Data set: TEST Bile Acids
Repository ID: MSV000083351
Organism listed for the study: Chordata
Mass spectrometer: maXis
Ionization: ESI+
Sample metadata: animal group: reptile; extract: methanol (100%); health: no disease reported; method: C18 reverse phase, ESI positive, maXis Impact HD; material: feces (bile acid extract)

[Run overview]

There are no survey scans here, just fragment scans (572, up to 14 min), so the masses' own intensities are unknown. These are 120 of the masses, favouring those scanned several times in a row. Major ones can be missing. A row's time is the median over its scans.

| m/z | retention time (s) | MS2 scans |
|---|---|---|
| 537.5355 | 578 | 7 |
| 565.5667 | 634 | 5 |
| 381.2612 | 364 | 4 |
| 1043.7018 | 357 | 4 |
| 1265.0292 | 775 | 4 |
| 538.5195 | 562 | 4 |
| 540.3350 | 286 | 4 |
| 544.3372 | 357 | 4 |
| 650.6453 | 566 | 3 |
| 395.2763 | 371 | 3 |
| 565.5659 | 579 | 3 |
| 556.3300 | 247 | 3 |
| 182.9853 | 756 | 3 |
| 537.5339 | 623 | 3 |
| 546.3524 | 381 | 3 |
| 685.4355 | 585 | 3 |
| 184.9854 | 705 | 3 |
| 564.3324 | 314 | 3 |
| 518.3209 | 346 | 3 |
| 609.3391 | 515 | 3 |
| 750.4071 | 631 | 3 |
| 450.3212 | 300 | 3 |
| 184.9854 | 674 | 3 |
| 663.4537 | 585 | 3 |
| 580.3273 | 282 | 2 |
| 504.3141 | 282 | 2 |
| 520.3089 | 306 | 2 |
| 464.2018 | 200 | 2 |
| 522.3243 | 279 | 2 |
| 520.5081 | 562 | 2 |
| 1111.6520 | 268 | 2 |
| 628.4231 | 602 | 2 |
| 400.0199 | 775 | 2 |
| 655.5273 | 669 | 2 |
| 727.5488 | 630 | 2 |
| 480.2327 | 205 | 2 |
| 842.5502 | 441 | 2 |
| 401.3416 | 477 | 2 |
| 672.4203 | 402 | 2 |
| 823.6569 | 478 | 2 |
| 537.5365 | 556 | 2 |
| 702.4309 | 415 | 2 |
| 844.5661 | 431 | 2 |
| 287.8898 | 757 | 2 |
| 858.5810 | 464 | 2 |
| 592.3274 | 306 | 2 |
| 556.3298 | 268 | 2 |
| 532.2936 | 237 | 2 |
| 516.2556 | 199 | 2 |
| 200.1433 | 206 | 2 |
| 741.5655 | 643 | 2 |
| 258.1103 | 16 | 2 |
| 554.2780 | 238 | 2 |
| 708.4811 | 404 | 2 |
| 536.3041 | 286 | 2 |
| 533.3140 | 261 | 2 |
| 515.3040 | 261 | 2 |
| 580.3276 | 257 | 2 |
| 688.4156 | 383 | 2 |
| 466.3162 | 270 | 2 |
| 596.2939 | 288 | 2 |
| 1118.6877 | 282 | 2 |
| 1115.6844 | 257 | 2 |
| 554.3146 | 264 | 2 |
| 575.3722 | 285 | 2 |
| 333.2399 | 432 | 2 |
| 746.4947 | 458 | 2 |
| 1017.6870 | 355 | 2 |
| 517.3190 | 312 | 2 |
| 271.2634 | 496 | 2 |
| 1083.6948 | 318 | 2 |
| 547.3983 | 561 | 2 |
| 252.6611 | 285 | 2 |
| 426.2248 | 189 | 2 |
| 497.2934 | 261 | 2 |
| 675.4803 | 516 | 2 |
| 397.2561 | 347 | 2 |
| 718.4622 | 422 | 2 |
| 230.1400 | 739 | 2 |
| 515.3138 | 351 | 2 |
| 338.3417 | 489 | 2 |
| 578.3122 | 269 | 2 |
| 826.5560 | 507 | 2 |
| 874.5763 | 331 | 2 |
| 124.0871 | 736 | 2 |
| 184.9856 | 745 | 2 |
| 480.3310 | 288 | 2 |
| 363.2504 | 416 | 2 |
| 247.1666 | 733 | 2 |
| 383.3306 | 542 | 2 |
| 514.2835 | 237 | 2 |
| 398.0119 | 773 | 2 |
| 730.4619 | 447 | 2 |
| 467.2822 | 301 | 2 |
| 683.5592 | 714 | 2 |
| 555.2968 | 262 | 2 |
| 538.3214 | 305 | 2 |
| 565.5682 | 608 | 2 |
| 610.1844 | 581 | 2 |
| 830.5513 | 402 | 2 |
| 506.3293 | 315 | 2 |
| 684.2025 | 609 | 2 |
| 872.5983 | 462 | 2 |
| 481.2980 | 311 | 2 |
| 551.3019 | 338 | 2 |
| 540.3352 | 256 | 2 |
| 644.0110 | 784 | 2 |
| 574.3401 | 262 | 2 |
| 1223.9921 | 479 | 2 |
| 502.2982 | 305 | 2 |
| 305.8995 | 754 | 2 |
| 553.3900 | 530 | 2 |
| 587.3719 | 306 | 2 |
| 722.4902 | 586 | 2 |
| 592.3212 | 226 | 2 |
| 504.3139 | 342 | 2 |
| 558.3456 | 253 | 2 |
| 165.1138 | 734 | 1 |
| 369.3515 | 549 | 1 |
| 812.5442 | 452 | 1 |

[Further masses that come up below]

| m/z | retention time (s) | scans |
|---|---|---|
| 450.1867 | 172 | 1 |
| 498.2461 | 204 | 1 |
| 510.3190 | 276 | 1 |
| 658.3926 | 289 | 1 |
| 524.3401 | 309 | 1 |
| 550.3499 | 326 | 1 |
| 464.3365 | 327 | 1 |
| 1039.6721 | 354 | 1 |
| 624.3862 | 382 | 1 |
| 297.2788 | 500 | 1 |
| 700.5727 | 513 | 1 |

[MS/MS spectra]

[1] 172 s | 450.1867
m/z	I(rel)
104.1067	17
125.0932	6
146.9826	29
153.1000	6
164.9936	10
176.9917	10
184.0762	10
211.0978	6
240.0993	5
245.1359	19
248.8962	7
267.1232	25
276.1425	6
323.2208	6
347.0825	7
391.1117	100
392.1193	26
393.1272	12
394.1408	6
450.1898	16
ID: Likely the lipid LPC 9:1;O2 (C17H34NO9P, [M+Na]+). (p = 0.88).
Peak assignments: 104.1067 C5H14NO+; 125.0932 C6H14NaO+; 146.9826 C2H5NaO4P+; 176.9917 C3H7NaO5P+; 245.1359 C10H22NaO5+; 267.1232 C14H19O5+; 276.1425 C10H23NNaO6+; 391.1117 C14H25NaO9P+ loss of C3H9N; 393.1272 C14H27NaO9P+ loss of C3H7N; 450.1898 C17H34NNaO9P+ (precursor)

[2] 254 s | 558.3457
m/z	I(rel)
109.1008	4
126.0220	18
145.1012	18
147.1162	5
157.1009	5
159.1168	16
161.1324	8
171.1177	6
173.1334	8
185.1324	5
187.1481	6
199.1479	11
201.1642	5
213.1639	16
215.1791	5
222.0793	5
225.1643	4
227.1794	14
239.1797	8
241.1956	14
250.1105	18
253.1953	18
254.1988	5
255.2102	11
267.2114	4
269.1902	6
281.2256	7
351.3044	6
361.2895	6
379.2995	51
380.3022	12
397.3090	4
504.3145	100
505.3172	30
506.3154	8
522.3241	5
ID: Tentatively CC(CCCC(C)C1CCC2C3C(O)CC4CC(O)CCC4(C)C3CC(O)C12C)C(=O)NCCS(=O)(=O)O or a related isomer (C29H51NO7S, [M+H]+). (p = 0.52).
Structure candidates for C29H51NO7S [M+H]+, most likely first: CC(CCCC(C)C1CCC2C3C(O)CC4CC(O)CCC4(C)C3CC(O)C12C)C(=O)NCCS(=O)(=O)O: 0.34; none of these: 0.66
Peak assignments: 109.1008 C8H13+; 126.0220 C2H8NO3S+; 145.1012 C11H13+; 147.1162 C11H15+; 157.1009 C12H13+; 159.1168 C12H15+; 161.1324 C12H17+; 171.1177 C13H15+; 173.1334 C13H17+; 185.1324 C14H17+; 187.1481 C14H19+; 199.1479 C15H19+; 201.1642 C15H21+; 213.1639 C16H21+; 215.1791 C16H23+; 222.0793 C8H16NO4S+; 225.1643 C17H21+; 227.1794 C17H23+; 239.1797 C18H23+; 241.1956 C18H25+; 250.1105 C10H20NO4S+; 253.1953 C19H25+; 255.2102 C19H27+; 267.2114 C20H27+; 269.1902 C19H25O+; 281.2256 C21H29+; 351.3044 C26H39+; 361.2895 C27H37+; 379.2995 C27H39O+; 397.3090 C27H41O2+; 504.3145 C29H46NO4S+ loss of 3 H2O; 506.3154 C25H48NO7S+ loss of C4H4; 522.3241 C29H48NO5S+ loss of 2 H2O

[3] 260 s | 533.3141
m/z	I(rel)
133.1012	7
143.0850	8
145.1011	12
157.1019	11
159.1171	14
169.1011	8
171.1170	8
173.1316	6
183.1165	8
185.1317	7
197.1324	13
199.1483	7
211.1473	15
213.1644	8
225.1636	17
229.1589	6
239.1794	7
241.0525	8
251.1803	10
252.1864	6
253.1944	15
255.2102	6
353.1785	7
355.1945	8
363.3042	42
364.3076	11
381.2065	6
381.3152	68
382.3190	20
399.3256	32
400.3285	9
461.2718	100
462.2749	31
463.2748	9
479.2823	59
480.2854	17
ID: Tentatively 5b-Cyprinol sulfate, CC(CCCC(CO)COS(=O)(=O)O)C1CCC2C3C(O)CC4CC(O)CCC4(C)C3CC(O)C12C or a related isomer (C27H48O8S, [M+H]+). (p = 0.66).
Peak assignments: 133.1012 C10H13+; 143.0850 C11H11+; 145.1011 C11H13+; 157.1019 C12H13+; 159.1171 C12H15+; 169.1011 C13H13+; 171.1170 C13H15+; 173.1316 C13H17+; 183.1165 C14H15+; 185.1317 C14H17+; 197.1324 C15H17+; 199.1483 C15H19+; 211.1473 C16H19+; 213.1644 C16H21+; 225.1636 C17H21+; 229.1589 C16H21O+; 239.1794 C18H23+; 241.0525 C11H13O4S+; 251.1803 C19H23+; 253.1944 C19H25+; 255.2102 C19H27+; 355.1945 C19H31O4S+; 461.2718 C27H41O4S+; 479.2823 C27H43O5S+ loss of 3 H2O

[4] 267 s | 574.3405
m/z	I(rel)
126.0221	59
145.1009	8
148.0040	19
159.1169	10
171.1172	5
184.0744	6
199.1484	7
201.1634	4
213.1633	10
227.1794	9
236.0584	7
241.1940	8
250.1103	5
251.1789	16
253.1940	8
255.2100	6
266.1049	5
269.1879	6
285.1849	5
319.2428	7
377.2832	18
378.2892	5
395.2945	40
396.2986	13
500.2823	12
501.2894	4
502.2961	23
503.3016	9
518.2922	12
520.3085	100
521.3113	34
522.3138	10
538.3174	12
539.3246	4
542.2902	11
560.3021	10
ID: Level 3: C29H51NO8S | [M+H]+ | CC(CCC(O)C(C)C(=O)NCCS(=O)(=O)O)C1CCC2C3C(O)CC4CC(O)CCC4(C)C3CC(O)C12C or isomer.
Peak assignments: 126.0221 C2H8NO3S+; 145.1009 C11H13+; 159.1169 C12H15+; 171.1172 C13H15+; 199.1484 C15H19+; 201.1634 C15H21+; 213.1633 C16H21+; 227.1794 C17H23+; 236.0584 C8H14NO5S+; 250.1103 C10H20NO4S+; 253.1940 C19H25+; 255.2100 C19H27+; 377.2832 C27H37O+; 395.2945 C27H39O2+; 502.2961 C26H46O7S+•; 520.3085 C29H46NO5S+ loss of 3 H2O

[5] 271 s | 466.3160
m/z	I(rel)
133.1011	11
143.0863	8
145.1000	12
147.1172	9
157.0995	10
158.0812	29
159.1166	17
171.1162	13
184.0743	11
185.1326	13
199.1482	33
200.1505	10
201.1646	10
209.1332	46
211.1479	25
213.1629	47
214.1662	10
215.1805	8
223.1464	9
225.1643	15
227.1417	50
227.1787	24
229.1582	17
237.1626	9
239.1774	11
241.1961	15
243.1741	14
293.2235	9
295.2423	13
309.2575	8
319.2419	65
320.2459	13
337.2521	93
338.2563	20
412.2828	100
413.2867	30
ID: Neutral formula C26H43NO6 ([M+H]+); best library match glycocholic acid, SMILES C1CC(O)CC2CC(O)C3C(CC(O)C4(C)C(C(C)CCC(=O)NCC(=O)O)CCC34)C12C.
Peak assignments: 133.1011 C10H13+; 143.0863 C11H11+; 147.1172 C11H15+; 158.0812 C7H12NO3+; 159.1166 C12H15+; 171.1162 C13H15+; 185.1326 C14H17+; 199.1482 C15H19+; 201.1646 C15H21+; 209.1332 C16H17+; 211.1479 C16H19+; 213.1629 C16H21+; 225.1643 C17H21+; 227.1787 C17H23+; 229.1582 C16H21O+; 243.1741 C17H23O+; 319.2419 C24H31+; 337.2521 C24H33O+; 412.2828 C23H40O6+•

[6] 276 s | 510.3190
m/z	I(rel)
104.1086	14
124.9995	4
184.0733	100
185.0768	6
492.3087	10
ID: Tentatively the lipid LPC 16:1;O (C24H48NO8P, [M+H]+). (p = 0.92).
Peak assignments: 124.9995 C2H6O4P+; 492.3087 C24H47NO7P+ loss of H2O

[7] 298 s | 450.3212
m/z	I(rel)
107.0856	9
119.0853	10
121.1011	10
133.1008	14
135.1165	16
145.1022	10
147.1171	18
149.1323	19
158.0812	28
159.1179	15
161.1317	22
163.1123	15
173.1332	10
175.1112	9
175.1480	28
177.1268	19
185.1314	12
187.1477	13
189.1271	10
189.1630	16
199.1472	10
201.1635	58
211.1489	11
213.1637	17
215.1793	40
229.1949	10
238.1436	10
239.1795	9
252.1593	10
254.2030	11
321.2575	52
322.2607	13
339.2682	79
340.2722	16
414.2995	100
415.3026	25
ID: [M+H]+, C26H43NO5, CC(CCC(=O)NCC(=O)O)C1CCC2C3C(O)CC4CC(O)CCC4(C)C3CCC12C, Glycoursodeoxycholic acid [level 2] Ambiguous: glycodeoxycholic acid (CC(CCC(=O)NCC(=O)O)C1CCC2C3CCC4CC(O)CCC4(C)C3CC(O)C12C) fits too.
Peak assignments: 107.0856 C8H11+; 119.0853 C9H11+; 121.1011 C9H13+; 133.1008 C10H13+; 135.1165 C10H15+; 147.1171 C11H15+; 149.1323 C11H17+; 158.0812 C7H12NO3+; 161.1317 C12H17+; 163.1123 C11H15O+; 173.1332 C13H17+; 175.1480 C13H19+; 177.1268 C12H17O+; 187.1477 C14H19+; 189.1271 C13H17O+; 189.1630 C14H21+; 199.1472 C15H19+; 201.1635 C15H21+; 211.1489 C16H19+; 213.1637 C16H21+; 215.1793 C16H23+; 238.1436 C13H20NO3+; 239.1795 C18H23+; 252.1593 C14H22NO3+; 321.2575 C24H33+; 339.2682 C24H35O+; 414.2995 C26H40NO3+ loss of 2 H2O

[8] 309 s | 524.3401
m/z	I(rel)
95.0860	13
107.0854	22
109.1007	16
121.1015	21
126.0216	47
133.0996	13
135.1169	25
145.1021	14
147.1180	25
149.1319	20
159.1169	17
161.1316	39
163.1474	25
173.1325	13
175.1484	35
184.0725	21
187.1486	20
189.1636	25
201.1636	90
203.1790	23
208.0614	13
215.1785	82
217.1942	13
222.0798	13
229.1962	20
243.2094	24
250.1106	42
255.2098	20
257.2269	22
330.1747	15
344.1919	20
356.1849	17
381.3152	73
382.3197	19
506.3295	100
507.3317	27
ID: Tentatively 3alpha,7alpha-dihydroxy-5beta-cholestan-26-oyl taurine, CC(CCCC(C)C1CCC2C3C(O)CC4CC(O)CCC4(C)C3CCC12C)C(=O)NCCS(=O)(=O)O or a related isomer (C29H51NO6S, [M+H-H2O]+). (p = 0.51).
Structure candidates for C29H51NO6S [M+H-H2O]+, most likely first: 3alpha,7alpha-dihydroxy-5beta-cholestan-26-oyl taurine, CC(CCCC(C)C1CCC2C3C(O)CC4CC(O)CCC4(C)C3CCC12C)C(=O)NCCS(=O)(=O)O: 0.41; none of these: 0.59
Peak assignments: 95.0860 C7H11+; 107.0854 C8H11+; 109.1007 C8H13+; 121.1015 C9H13+; 126.0216 C2H8NO3S+; 135.1169 C10H15+; 145.1021 C11H13+; 149.1319 C11H17+; 159.1169 C12H15+; 161.1316 C12H17+; 163.1474 C12H19+; 173.1325 C13H17+; 175.1484 C13H19+; 187.1486 C14H19+; 189.1636 C14H21+; 201.1636 C15H21+; 203.1790 C15H23+; 215.1785 C16H23+; 217.1942 C16H25+; 222.0798 C8H16NO4S+; 250.1106 C10H20NO4S+; 255.2098 C19H27+; 257.2269 C19H29+; 381.3152 C27H41O+; 506.3295 C29H48NO4S+ loss of H2O

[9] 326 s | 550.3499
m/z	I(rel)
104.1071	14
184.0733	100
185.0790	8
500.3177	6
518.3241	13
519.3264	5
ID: Likely the lipid PC 19:1 (C27H52NO8P, [M+H]+). (p = 0.72).
Peak assignments: 104.1071 C5H14NO+; 518.3241 C26H49NO7P+ loss of CH4O

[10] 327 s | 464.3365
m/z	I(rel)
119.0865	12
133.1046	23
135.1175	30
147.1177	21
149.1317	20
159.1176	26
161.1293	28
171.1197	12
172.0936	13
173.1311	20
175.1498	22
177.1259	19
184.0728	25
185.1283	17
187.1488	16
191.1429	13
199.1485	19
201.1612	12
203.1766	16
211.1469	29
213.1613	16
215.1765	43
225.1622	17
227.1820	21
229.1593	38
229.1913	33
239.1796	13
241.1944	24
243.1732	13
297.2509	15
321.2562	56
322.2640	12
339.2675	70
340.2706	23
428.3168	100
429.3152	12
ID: [M+H]+ of C27H45NO5: Ala-DCA, CC(NC(=O)CCC(C)C1CCC2C3CCC4CC(O)CCC4(C)C3CC(O)C12C)C(=O)O, or an isomer much like it.

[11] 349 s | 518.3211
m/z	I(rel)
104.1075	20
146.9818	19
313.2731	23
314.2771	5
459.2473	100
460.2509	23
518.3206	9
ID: [M+Na]+ of LPC 16:0, C24H50NO7P. (p = 0.96).
Peak assignments: 104.1075 C5H14NO+; 146.9818 C2H5NaO4P+; 313.2731 C19H37O3+; 459.2473 C21H41NaO7P+ loss of C3H9N; 518.3206 C24H50NNaO7P+ (precursor)

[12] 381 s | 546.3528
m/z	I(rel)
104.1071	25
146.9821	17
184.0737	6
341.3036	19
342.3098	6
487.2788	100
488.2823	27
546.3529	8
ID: C26H54NO7P, seen as [M+Na]+: LPC 18:0.
Peak assignments: 104.1071 C5H14NO+; 146.9821 C2H5NaO4P+; 341.3036 C21H41O3+; 487.2788 C23H45NaO7P+ loss of C3H9N; 546.3529 C26H54NNaO7P+ (precursor)

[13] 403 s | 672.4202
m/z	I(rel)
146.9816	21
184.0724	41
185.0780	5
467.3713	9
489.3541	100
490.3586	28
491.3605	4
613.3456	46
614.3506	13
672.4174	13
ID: [M+Na]+ of PC 25:1;O, C33H64NO9P. (p = 0.98).
Peak assignments: 146.9816 C2H5NaO4P+; 489.3541 C28H50NaO5+; 613.3456 C30H55NaO9P+ loss of C3H9N; 672.4174 C33H64NNaO9P+ (precursor)

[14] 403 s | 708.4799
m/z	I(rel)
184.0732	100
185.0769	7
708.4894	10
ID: [M+H]+ of PS 30:0, C36H70NO10P. (p = 0.91)

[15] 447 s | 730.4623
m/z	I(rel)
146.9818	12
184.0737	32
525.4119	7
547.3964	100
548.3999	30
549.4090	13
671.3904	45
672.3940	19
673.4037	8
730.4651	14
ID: Tentatively the lipid PC 28:1;O2 (C36H70NO10P, [M+Na]+). (p = 0.97).
Peak assignments: 146.9818 C2H5NaO4P+; 525.4119 C29H58NaO6+; 547.3964 C31H56NaO6+; 671.3904 C33H61NaO10P+ loss of C3H9N; 673.4037 C33H63NaO10P+ loss of C3H7N; 730.4651 C36H70NNaO10P+ (precursor)

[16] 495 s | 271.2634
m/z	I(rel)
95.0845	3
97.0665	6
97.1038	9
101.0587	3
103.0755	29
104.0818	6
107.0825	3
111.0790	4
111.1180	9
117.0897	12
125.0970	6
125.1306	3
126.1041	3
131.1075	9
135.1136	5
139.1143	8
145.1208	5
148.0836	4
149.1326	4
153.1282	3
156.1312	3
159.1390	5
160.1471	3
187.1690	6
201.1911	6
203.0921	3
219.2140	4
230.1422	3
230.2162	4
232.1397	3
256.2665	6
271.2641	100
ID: Tentatively Methyl hexadecanoate, CCCCCCCCCCCCCCCC(=O)OC or a related isomer (C17H34O2, [M+H]+).

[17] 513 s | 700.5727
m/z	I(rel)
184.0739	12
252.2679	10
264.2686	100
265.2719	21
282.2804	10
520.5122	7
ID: The fragments point to hexosylceramide: HexCer 18:1;O2/16:0, C40H77NO8, [M+H]+. Double-bond positions are not determined.
Peak assignments: 252.2679 C17H34N+; 264.2686 C18H34N+

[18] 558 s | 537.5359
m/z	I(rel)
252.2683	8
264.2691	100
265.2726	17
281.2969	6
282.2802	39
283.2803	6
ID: Tentatively N-(1-amino-3-hydroxyoctadec-4-en-2-yl)hexadecanamide, CCCCCCCCCCCCCC=CC(O)C(CN)NC(=O)CCCCCCCCCCCCCCC or a related isomer (C34H68N2O2, [M+H]+). (p = 0.60).
Peak assignments: 252.2683 C17H34N+; 264.2691 C18H34N+; 282.2802 C18H36NO+

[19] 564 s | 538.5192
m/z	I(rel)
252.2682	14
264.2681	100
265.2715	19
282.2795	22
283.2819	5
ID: ceramide; Cer 18:1;O2/16:0; C34H67NO3; [M+H]+.
Peak assignments: 252.2682 C17H34N+; 264.2681 C18H34N+; 282.2795 C18H36NO+

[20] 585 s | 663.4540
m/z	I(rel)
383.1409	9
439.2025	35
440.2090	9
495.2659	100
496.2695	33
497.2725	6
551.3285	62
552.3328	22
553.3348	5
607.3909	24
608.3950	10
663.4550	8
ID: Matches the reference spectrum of Tris(2,4-di-tert-butylphenyl)phosphate. Formula C42H63O4P, ion [M+H]+, structure CC(C)(C)c1ccc(OP(=O)(Oc2ccc(C(C)(C)C)cc2C(C)(C)C)Oc2ccc(C(C)(C)C)cc2C(C)(C)C)c(C(C)(C)C)c1.
Peak assignments: 383.1409 C22H24O4P+; 439.2025 C26H32O4P+; 495.2659 C30H40O4P+; 551.3285 C34H48O4P+; 607.3909 C38H56O4P+ loss of C4H8; 663.4550 C42H64O4P+ (precursor)

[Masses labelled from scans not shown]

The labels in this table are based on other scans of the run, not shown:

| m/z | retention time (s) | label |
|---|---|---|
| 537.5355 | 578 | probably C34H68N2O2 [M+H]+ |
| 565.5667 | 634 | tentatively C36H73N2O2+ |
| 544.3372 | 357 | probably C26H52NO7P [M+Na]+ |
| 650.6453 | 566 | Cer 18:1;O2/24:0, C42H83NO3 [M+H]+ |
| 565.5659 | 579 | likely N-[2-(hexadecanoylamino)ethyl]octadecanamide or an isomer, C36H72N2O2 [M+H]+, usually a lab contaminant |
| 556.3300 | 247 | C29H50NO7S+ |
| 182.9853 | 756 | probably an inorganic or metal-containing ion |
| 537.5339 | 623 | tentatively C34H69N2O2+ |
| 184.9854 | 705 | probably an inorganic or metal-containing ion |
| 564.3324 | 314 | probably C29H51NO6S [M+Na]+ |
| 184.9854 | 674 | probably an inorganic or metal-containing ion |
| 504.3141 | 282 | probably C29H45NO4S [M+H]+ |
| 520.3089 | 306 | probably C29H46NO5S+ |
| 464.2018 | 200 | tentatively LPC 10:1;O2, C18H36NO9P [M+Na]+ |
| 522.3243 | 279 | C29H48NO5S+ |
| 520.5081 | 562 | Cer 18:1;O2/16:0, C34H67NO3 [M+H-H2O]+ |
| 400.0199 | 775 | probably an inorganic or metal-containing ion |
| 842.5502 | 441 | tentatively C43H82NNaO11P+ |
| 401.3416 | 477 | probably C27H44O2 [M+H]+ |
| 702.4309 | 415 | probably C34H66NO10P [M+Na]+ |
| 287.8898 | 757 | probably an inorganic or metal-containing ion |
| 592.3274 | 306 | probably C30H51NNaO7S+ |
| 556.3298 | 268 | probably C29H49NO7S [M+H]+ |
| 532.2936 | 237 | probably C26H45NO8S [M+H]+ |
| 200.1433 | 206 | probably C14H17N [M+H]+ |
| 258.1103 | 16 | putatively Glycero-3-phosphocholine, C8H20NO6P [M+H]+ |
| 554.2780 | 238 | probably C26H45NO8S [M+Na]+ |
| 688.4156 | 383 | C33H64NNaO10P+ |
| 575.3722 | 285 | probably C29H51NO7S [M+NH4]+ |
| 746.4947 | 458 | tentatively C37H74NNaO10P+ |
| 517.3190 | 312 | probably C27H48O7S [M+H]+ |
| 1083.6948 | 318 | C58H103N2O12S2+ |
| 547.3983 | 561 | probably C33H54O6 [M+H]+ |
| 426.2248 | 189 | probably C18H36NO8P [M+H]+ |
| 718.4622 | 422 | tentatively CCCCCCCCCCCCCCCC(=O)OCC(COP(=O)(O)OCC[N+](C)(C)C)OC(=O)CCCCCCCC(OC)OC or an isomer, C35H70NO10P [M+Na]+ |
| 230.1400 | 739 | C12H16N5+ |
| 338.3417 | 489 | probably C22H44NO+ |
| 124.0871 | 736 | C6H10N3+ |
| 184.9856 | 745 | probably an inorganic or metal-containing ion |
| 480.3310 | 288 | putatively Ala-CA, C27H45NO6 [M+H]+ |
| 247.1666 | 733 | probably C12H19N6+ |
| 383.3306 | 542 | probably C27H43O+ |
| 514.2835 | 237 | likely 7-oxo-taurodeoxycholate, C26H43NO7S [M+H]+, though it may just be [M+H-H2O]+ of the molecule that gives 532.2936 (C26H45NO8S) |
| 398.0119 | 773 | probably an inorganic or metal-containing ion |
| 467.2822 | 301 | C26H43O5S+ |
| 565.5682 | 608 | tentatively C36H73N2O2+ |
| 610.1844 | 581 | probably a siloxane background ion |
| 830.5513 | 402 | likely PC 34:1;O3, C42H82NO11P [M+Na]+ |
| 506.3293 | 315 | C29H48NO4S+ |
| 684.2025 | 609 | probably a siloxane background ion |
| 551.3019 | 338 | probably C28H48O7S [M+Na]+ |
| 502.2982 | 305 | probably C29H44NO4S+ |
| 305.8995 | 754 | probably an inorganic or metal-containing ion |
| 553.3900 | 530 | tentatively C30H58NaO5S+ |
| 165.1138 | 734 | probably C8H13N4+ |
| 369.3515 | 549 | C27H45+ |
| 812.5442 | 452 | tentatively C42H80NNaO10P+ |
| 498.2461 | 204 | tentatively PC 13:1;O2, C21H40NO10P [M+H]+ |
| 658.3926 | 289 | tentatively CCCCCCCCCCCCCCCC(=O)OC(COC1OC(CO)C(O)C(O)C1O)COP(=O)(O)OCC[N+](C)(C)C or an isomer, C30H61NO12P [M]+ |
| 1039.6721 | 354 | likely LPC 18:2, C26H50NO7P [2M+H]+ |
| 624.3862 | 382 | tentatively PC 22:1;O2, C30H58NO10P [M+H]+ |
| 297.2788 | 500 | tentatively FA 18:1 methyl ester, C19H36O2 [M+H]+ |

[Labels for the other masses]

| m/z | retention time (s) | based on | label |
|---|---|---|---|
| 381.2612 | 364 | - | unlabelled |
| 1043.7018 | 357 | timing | probably [2M+H]+ of the molecule that gives 544.3372 (C26H52NO7P) |
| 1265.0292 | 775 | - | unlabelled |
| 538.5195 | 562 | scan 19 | Cer 18:1;O2/16:0, C34H67NO3 [M+H]+ |
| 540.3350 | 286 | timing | probably [M+H-H2O]+ of the molecule that gives 575.3722 (C29H51NO7S) |
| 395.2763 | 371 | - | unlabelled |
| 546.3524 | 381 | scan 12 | putatively LPC 18:0, C26H54NO7P [M+Na]+ |
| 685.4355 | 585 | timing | probably [M+Na]+ of the molecule that gives 663.4537 (putatively Tris(2,4-di-tert-butylphenyl)phosphate), usually a lab contaminant |
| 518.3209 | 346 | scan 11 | LPC 16:0, C24H50NO7P [M+Na]+ |
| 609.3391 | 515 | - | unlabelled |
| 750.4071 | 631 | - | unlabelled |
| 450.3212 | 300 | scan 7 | putatively Glycoursodeoxycholic acid or an isomer, C26H43NO5 [M+H]+ |
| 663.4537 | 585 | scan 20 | putatively Tris(2,4-di-tert-butylphenyl)phosphate, C42H63O4P [M+H]+, usually a lab contaminant |
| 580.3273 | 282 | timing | probably [M+Na]+ of the molecule that gives 575.3722 (C29H51NO7S) |
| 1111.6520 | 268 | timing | probably [2M+H]+ of the molecule that gives 556.3298 (C29H49NO7S) |
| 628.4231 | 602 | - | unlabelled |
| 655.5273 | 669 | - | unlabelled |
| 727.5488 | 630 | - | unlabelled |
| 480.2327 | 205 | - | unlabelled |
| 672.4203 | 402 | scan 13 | PC 25:1;O, C33H64NO9P [M+Na]+ |
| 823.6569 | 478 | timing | probably [2M+Na]+ of the molecule that gives 401.3416 (C27H44O2) |
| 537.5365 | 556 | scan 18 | tentatively N-(1-amino-3-hydroxyoctadec-4-en-2-yl)hexadecanamide or an isomer, C34H68N2O2 [M+H]+ |
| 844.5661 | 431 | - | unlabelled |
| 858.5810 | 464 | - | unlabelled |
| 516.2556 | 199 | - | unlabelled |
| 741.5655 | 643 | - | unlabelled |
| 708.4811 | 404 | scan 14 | PS 30:0, C36H70NO10P [M+H]+ |
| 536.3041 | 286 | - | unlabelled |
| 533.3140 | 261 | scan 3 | tentatively 5b-Cyprinol sulfate or an isomer, C27H48O8S [M+H]+ |
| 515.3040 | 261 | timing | probably [M+H-H2O]+ of the molecule that gives 533.3140 (tentatively 5b-Cyprinol sulfate or an isomer) |
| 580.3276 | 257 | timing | probably [M+Na]+ of the molecule that gives 558.3456 (C29H51NO7S) |
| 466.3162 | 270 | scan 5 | putatively glycocholic acid, C26H43NO6 [M+H]+ |
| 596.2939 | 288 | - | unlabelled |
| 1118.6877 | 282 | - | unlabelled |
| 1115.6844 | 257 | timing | probably [2M+H]+ of the molecule that gives 558.3456 (C29H51NO7S) |
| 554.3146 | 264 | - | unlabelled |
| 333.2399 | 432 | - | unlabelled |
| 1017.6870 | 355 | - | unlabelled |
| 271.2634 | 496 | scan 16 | tentatively Methyl hexadecanoate or an isomer, C17H34O2 [M+H]+ |
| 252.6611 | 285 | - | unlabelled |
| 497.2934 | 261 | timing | probably [M+H-2H2O]+ of the molecule that gives 533.3140 (tentatively 5b-Cyprinol sulfate or an isomer) |
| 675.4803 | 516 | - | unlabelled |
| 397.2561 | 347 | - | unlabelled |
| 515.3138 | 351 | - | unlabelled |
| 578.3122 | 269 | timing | probably [M+Na]+ of the molecule that gives 556.3298 (C29H49NO7S) |
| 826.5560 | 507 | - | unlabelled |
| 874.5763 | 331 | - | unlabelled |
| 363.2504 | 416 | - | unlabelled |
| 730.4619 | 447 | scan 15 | tentatively PC 28:1;O2, C36H70NO10P [M+Na]+ |
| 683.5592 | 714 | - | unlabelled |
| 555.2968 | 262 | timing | probably [M+Na]+ of the molecule that gives 533.3140 (tentatively 5b-Cyprinol sulfate or an isomer) |
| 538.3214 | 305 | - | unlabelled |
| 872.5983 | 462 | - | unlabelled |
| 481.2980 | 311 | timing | probably [M+H-2H2O]+ of the molecule that gives 517.3190 (C27H48O7S) |
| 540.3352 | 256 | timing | probably [M+H-H2O]+ of the molecule that gives 558.3456 (C29H51NO7S) |
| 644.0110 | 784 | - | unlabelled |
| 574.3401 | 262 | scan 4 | tentatively CC(CCC(O)C(C)C(=O)NCCS(=O)(=O)O)C1CCC2C3C(O)CC4CC(O)CCC4(C)C3CC(O)C12C or an isomer, C29H51NO8S [M+H]+ |
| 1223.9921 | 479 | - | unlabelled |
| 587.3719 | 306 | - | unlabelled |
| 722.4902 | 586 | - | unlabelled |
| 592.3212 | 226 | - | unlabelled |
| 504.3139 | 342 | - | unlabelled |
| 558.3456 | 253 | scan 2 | tentatively CC(CCCC(C)C1CCC2C3C(O)CC4CC(O)CCC4(C)C3CC(O)C12C)C(=O)NCCS(=O)(=O)O or an isomer, C29H51NO7S [M+H]+ |
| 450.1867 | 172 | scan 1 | likely LPC 9:1;O2, C17H34NO9P [M+Na]+ |
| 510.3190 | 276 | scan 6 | tentatively LPC 16:1;O, C24H48NO8P [M+H]+ |
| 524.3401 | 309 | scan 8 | tentatively 3alpha,7alpha-dihydroxy-5beta-cholestan-26-oyl taurine or an isomer, C29H51NO6S [M+H-H2O]+ |
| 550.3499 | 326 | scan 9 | likely PC 19:1, C27H52NO8P [M+H]+ |
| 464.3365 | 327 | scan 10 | likely Ala-DCA or an isomer, C27H45NO5 [M+H]+ |
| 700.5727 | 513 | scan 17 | HexCer 18:1;O2/16:0, C40H77NO8 [M+H]+ |

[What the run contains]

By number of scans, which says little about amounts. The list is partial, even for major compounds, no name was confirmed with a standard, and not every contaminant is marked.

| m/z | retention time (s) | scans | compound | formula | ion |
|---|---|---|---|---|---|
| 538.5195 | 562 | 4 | Cer 18:1;O2/16:0 | C34H67NO3 | [M+H]+ |
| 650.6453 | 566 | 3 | Cer 18:1;O2/24:0 | C42H83NO3 | [M+H]+ |
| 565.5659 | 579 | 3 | likely N-[2-(hexadecanoylamino)ethyl]octadecanamide or an isomer, usually a lab contaminant | C36H72N2O2 | [M+H]+ |
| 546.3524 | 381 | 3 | putatively LPC 18:0 | C26H54NO7P | [M+Na]+ |
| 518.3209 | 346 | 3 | LPC 16:0 | C24H50NO7P | [M+Na]+ |
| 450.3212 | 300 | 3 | putatively Glycoursodeoxycholic acid or an isomer | C26H43NO5 | [M+H]+ |
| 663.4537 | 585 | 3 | putatively Tris(2,4-di-tert-butylphenyl)phosphate, usually a lab contaminant | C42H63O4P | [M+H]+ |
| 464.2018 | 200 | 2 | tentatively LPC 10:1;O2 | C18H36NO9P | [M+Na]+ |
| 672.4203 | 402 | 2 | PC 25:1;O | C33H64NO9P | [M+Na]+ |
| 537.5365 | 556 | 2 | tentatively N-(1-amino-3-hydroxyoctadec-4-en-2-yl)hexadecanamide or an isomer | C34H68N2O2 | [M+H]+ |
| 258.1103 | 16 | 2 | putatively Glycero-3-phosphocholine | C8H20NO6P | [M+H]+ |
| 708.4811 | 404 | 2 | PS 30:0 | C36H70NO10P | [M+H]+ |
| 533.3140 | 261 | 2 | tentatively 5b-Cyprinol sulfate or an isomer | C27H48O8S | [M+H]+ |
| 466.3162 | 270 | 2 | putatively glycocholic acid | C26H43NO6 | [M+H]+ |
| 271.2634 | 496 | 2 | tentatively Methyl hexadecanoate or an isomer | C17H34O2 | [M+H]+ |
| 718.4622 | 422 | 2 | tentatively CCCCCCCCCCCCCCCC(=O)OCC(COP(=O)(O)OCC[N+](C)(C)C)OC(=O)CCCCCCCC(OC)OC or an isomer | C35H70NO10P | [M+Na]+ |
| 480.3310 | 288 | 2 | putatively Ala-CA | C27H45NO6 | [M+H]+ |
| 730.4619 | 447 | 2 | tentatively PC 28:1;O2 | C36H70NO10P | [M+Na]+ |
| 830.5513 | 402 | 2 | likely PC 34:1;O3 | C42H82NO11P | [M+Na]+ |
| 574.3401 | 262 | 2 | tentatively CC(CCC(O)C(C)C(=O)NCCS(=O)(=O)O)C1CCC2C3C(O)CC4CC(O)CCC4(C)C3CC(O)C12C or an isomer | C29H51NO8S | [M+H]+ |
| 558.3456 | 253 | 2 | tentatively CC(CCCC(C)C1CCC2C3C(O)CC4CC(O)CCC4(C)C3CC(O)C12C)C(=O)NCCS(=O)(=O)O or an isomer | C29H51NO7S | [M+H]+ |
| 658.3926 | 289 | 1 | tentatively CCCCCCCCCCCCCCCC(=O)OC(COC1OC(CO)C(O)C(O)C1O)COP(=O)(O)OCC[N+](C)(C)C or an isomer | C30H61NO12P | [M]+ |
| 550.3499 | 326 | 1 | likely PC 19:1 | C27H52NO8P | [M+H]+ |
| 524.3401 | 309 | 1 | tentatively 3alpha,7alpha-dihydroxy-5beta-cholestan-26-oyl taurine or an isomer | C29H51NO6S | [M+H-H2O]+ |
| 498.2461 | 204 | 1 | tentatively PC 13:1;O2 | C21H40NO10P | [M+H]+ |
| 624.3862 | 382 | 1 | tentatively PC 22:1;O2 | C30H58NO10P | [M+H]+ |
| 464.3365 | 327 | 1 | likely Ala-DCA or an isomer | C27H45NO5 | [M+H]+ |
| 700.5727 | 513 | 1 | HexCer 18:1;O2/16:0 | C40H77NO8 | [M+H]+ |
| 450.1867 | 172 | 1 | likely LPC 9:1;O2 | C17H34NO9P | [M+Na]+ |
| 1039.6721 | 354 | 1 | likely LPC 18:2 | C26H50NO7P | [2M+H]+ |
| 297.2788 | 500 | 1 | tentatively FA 18:1 methyl ester | C19H36O2 | [M+H]+ |
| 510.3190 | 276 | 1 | tentatively LPC 16:1;O | C24H48NO8P | [M+H]+ |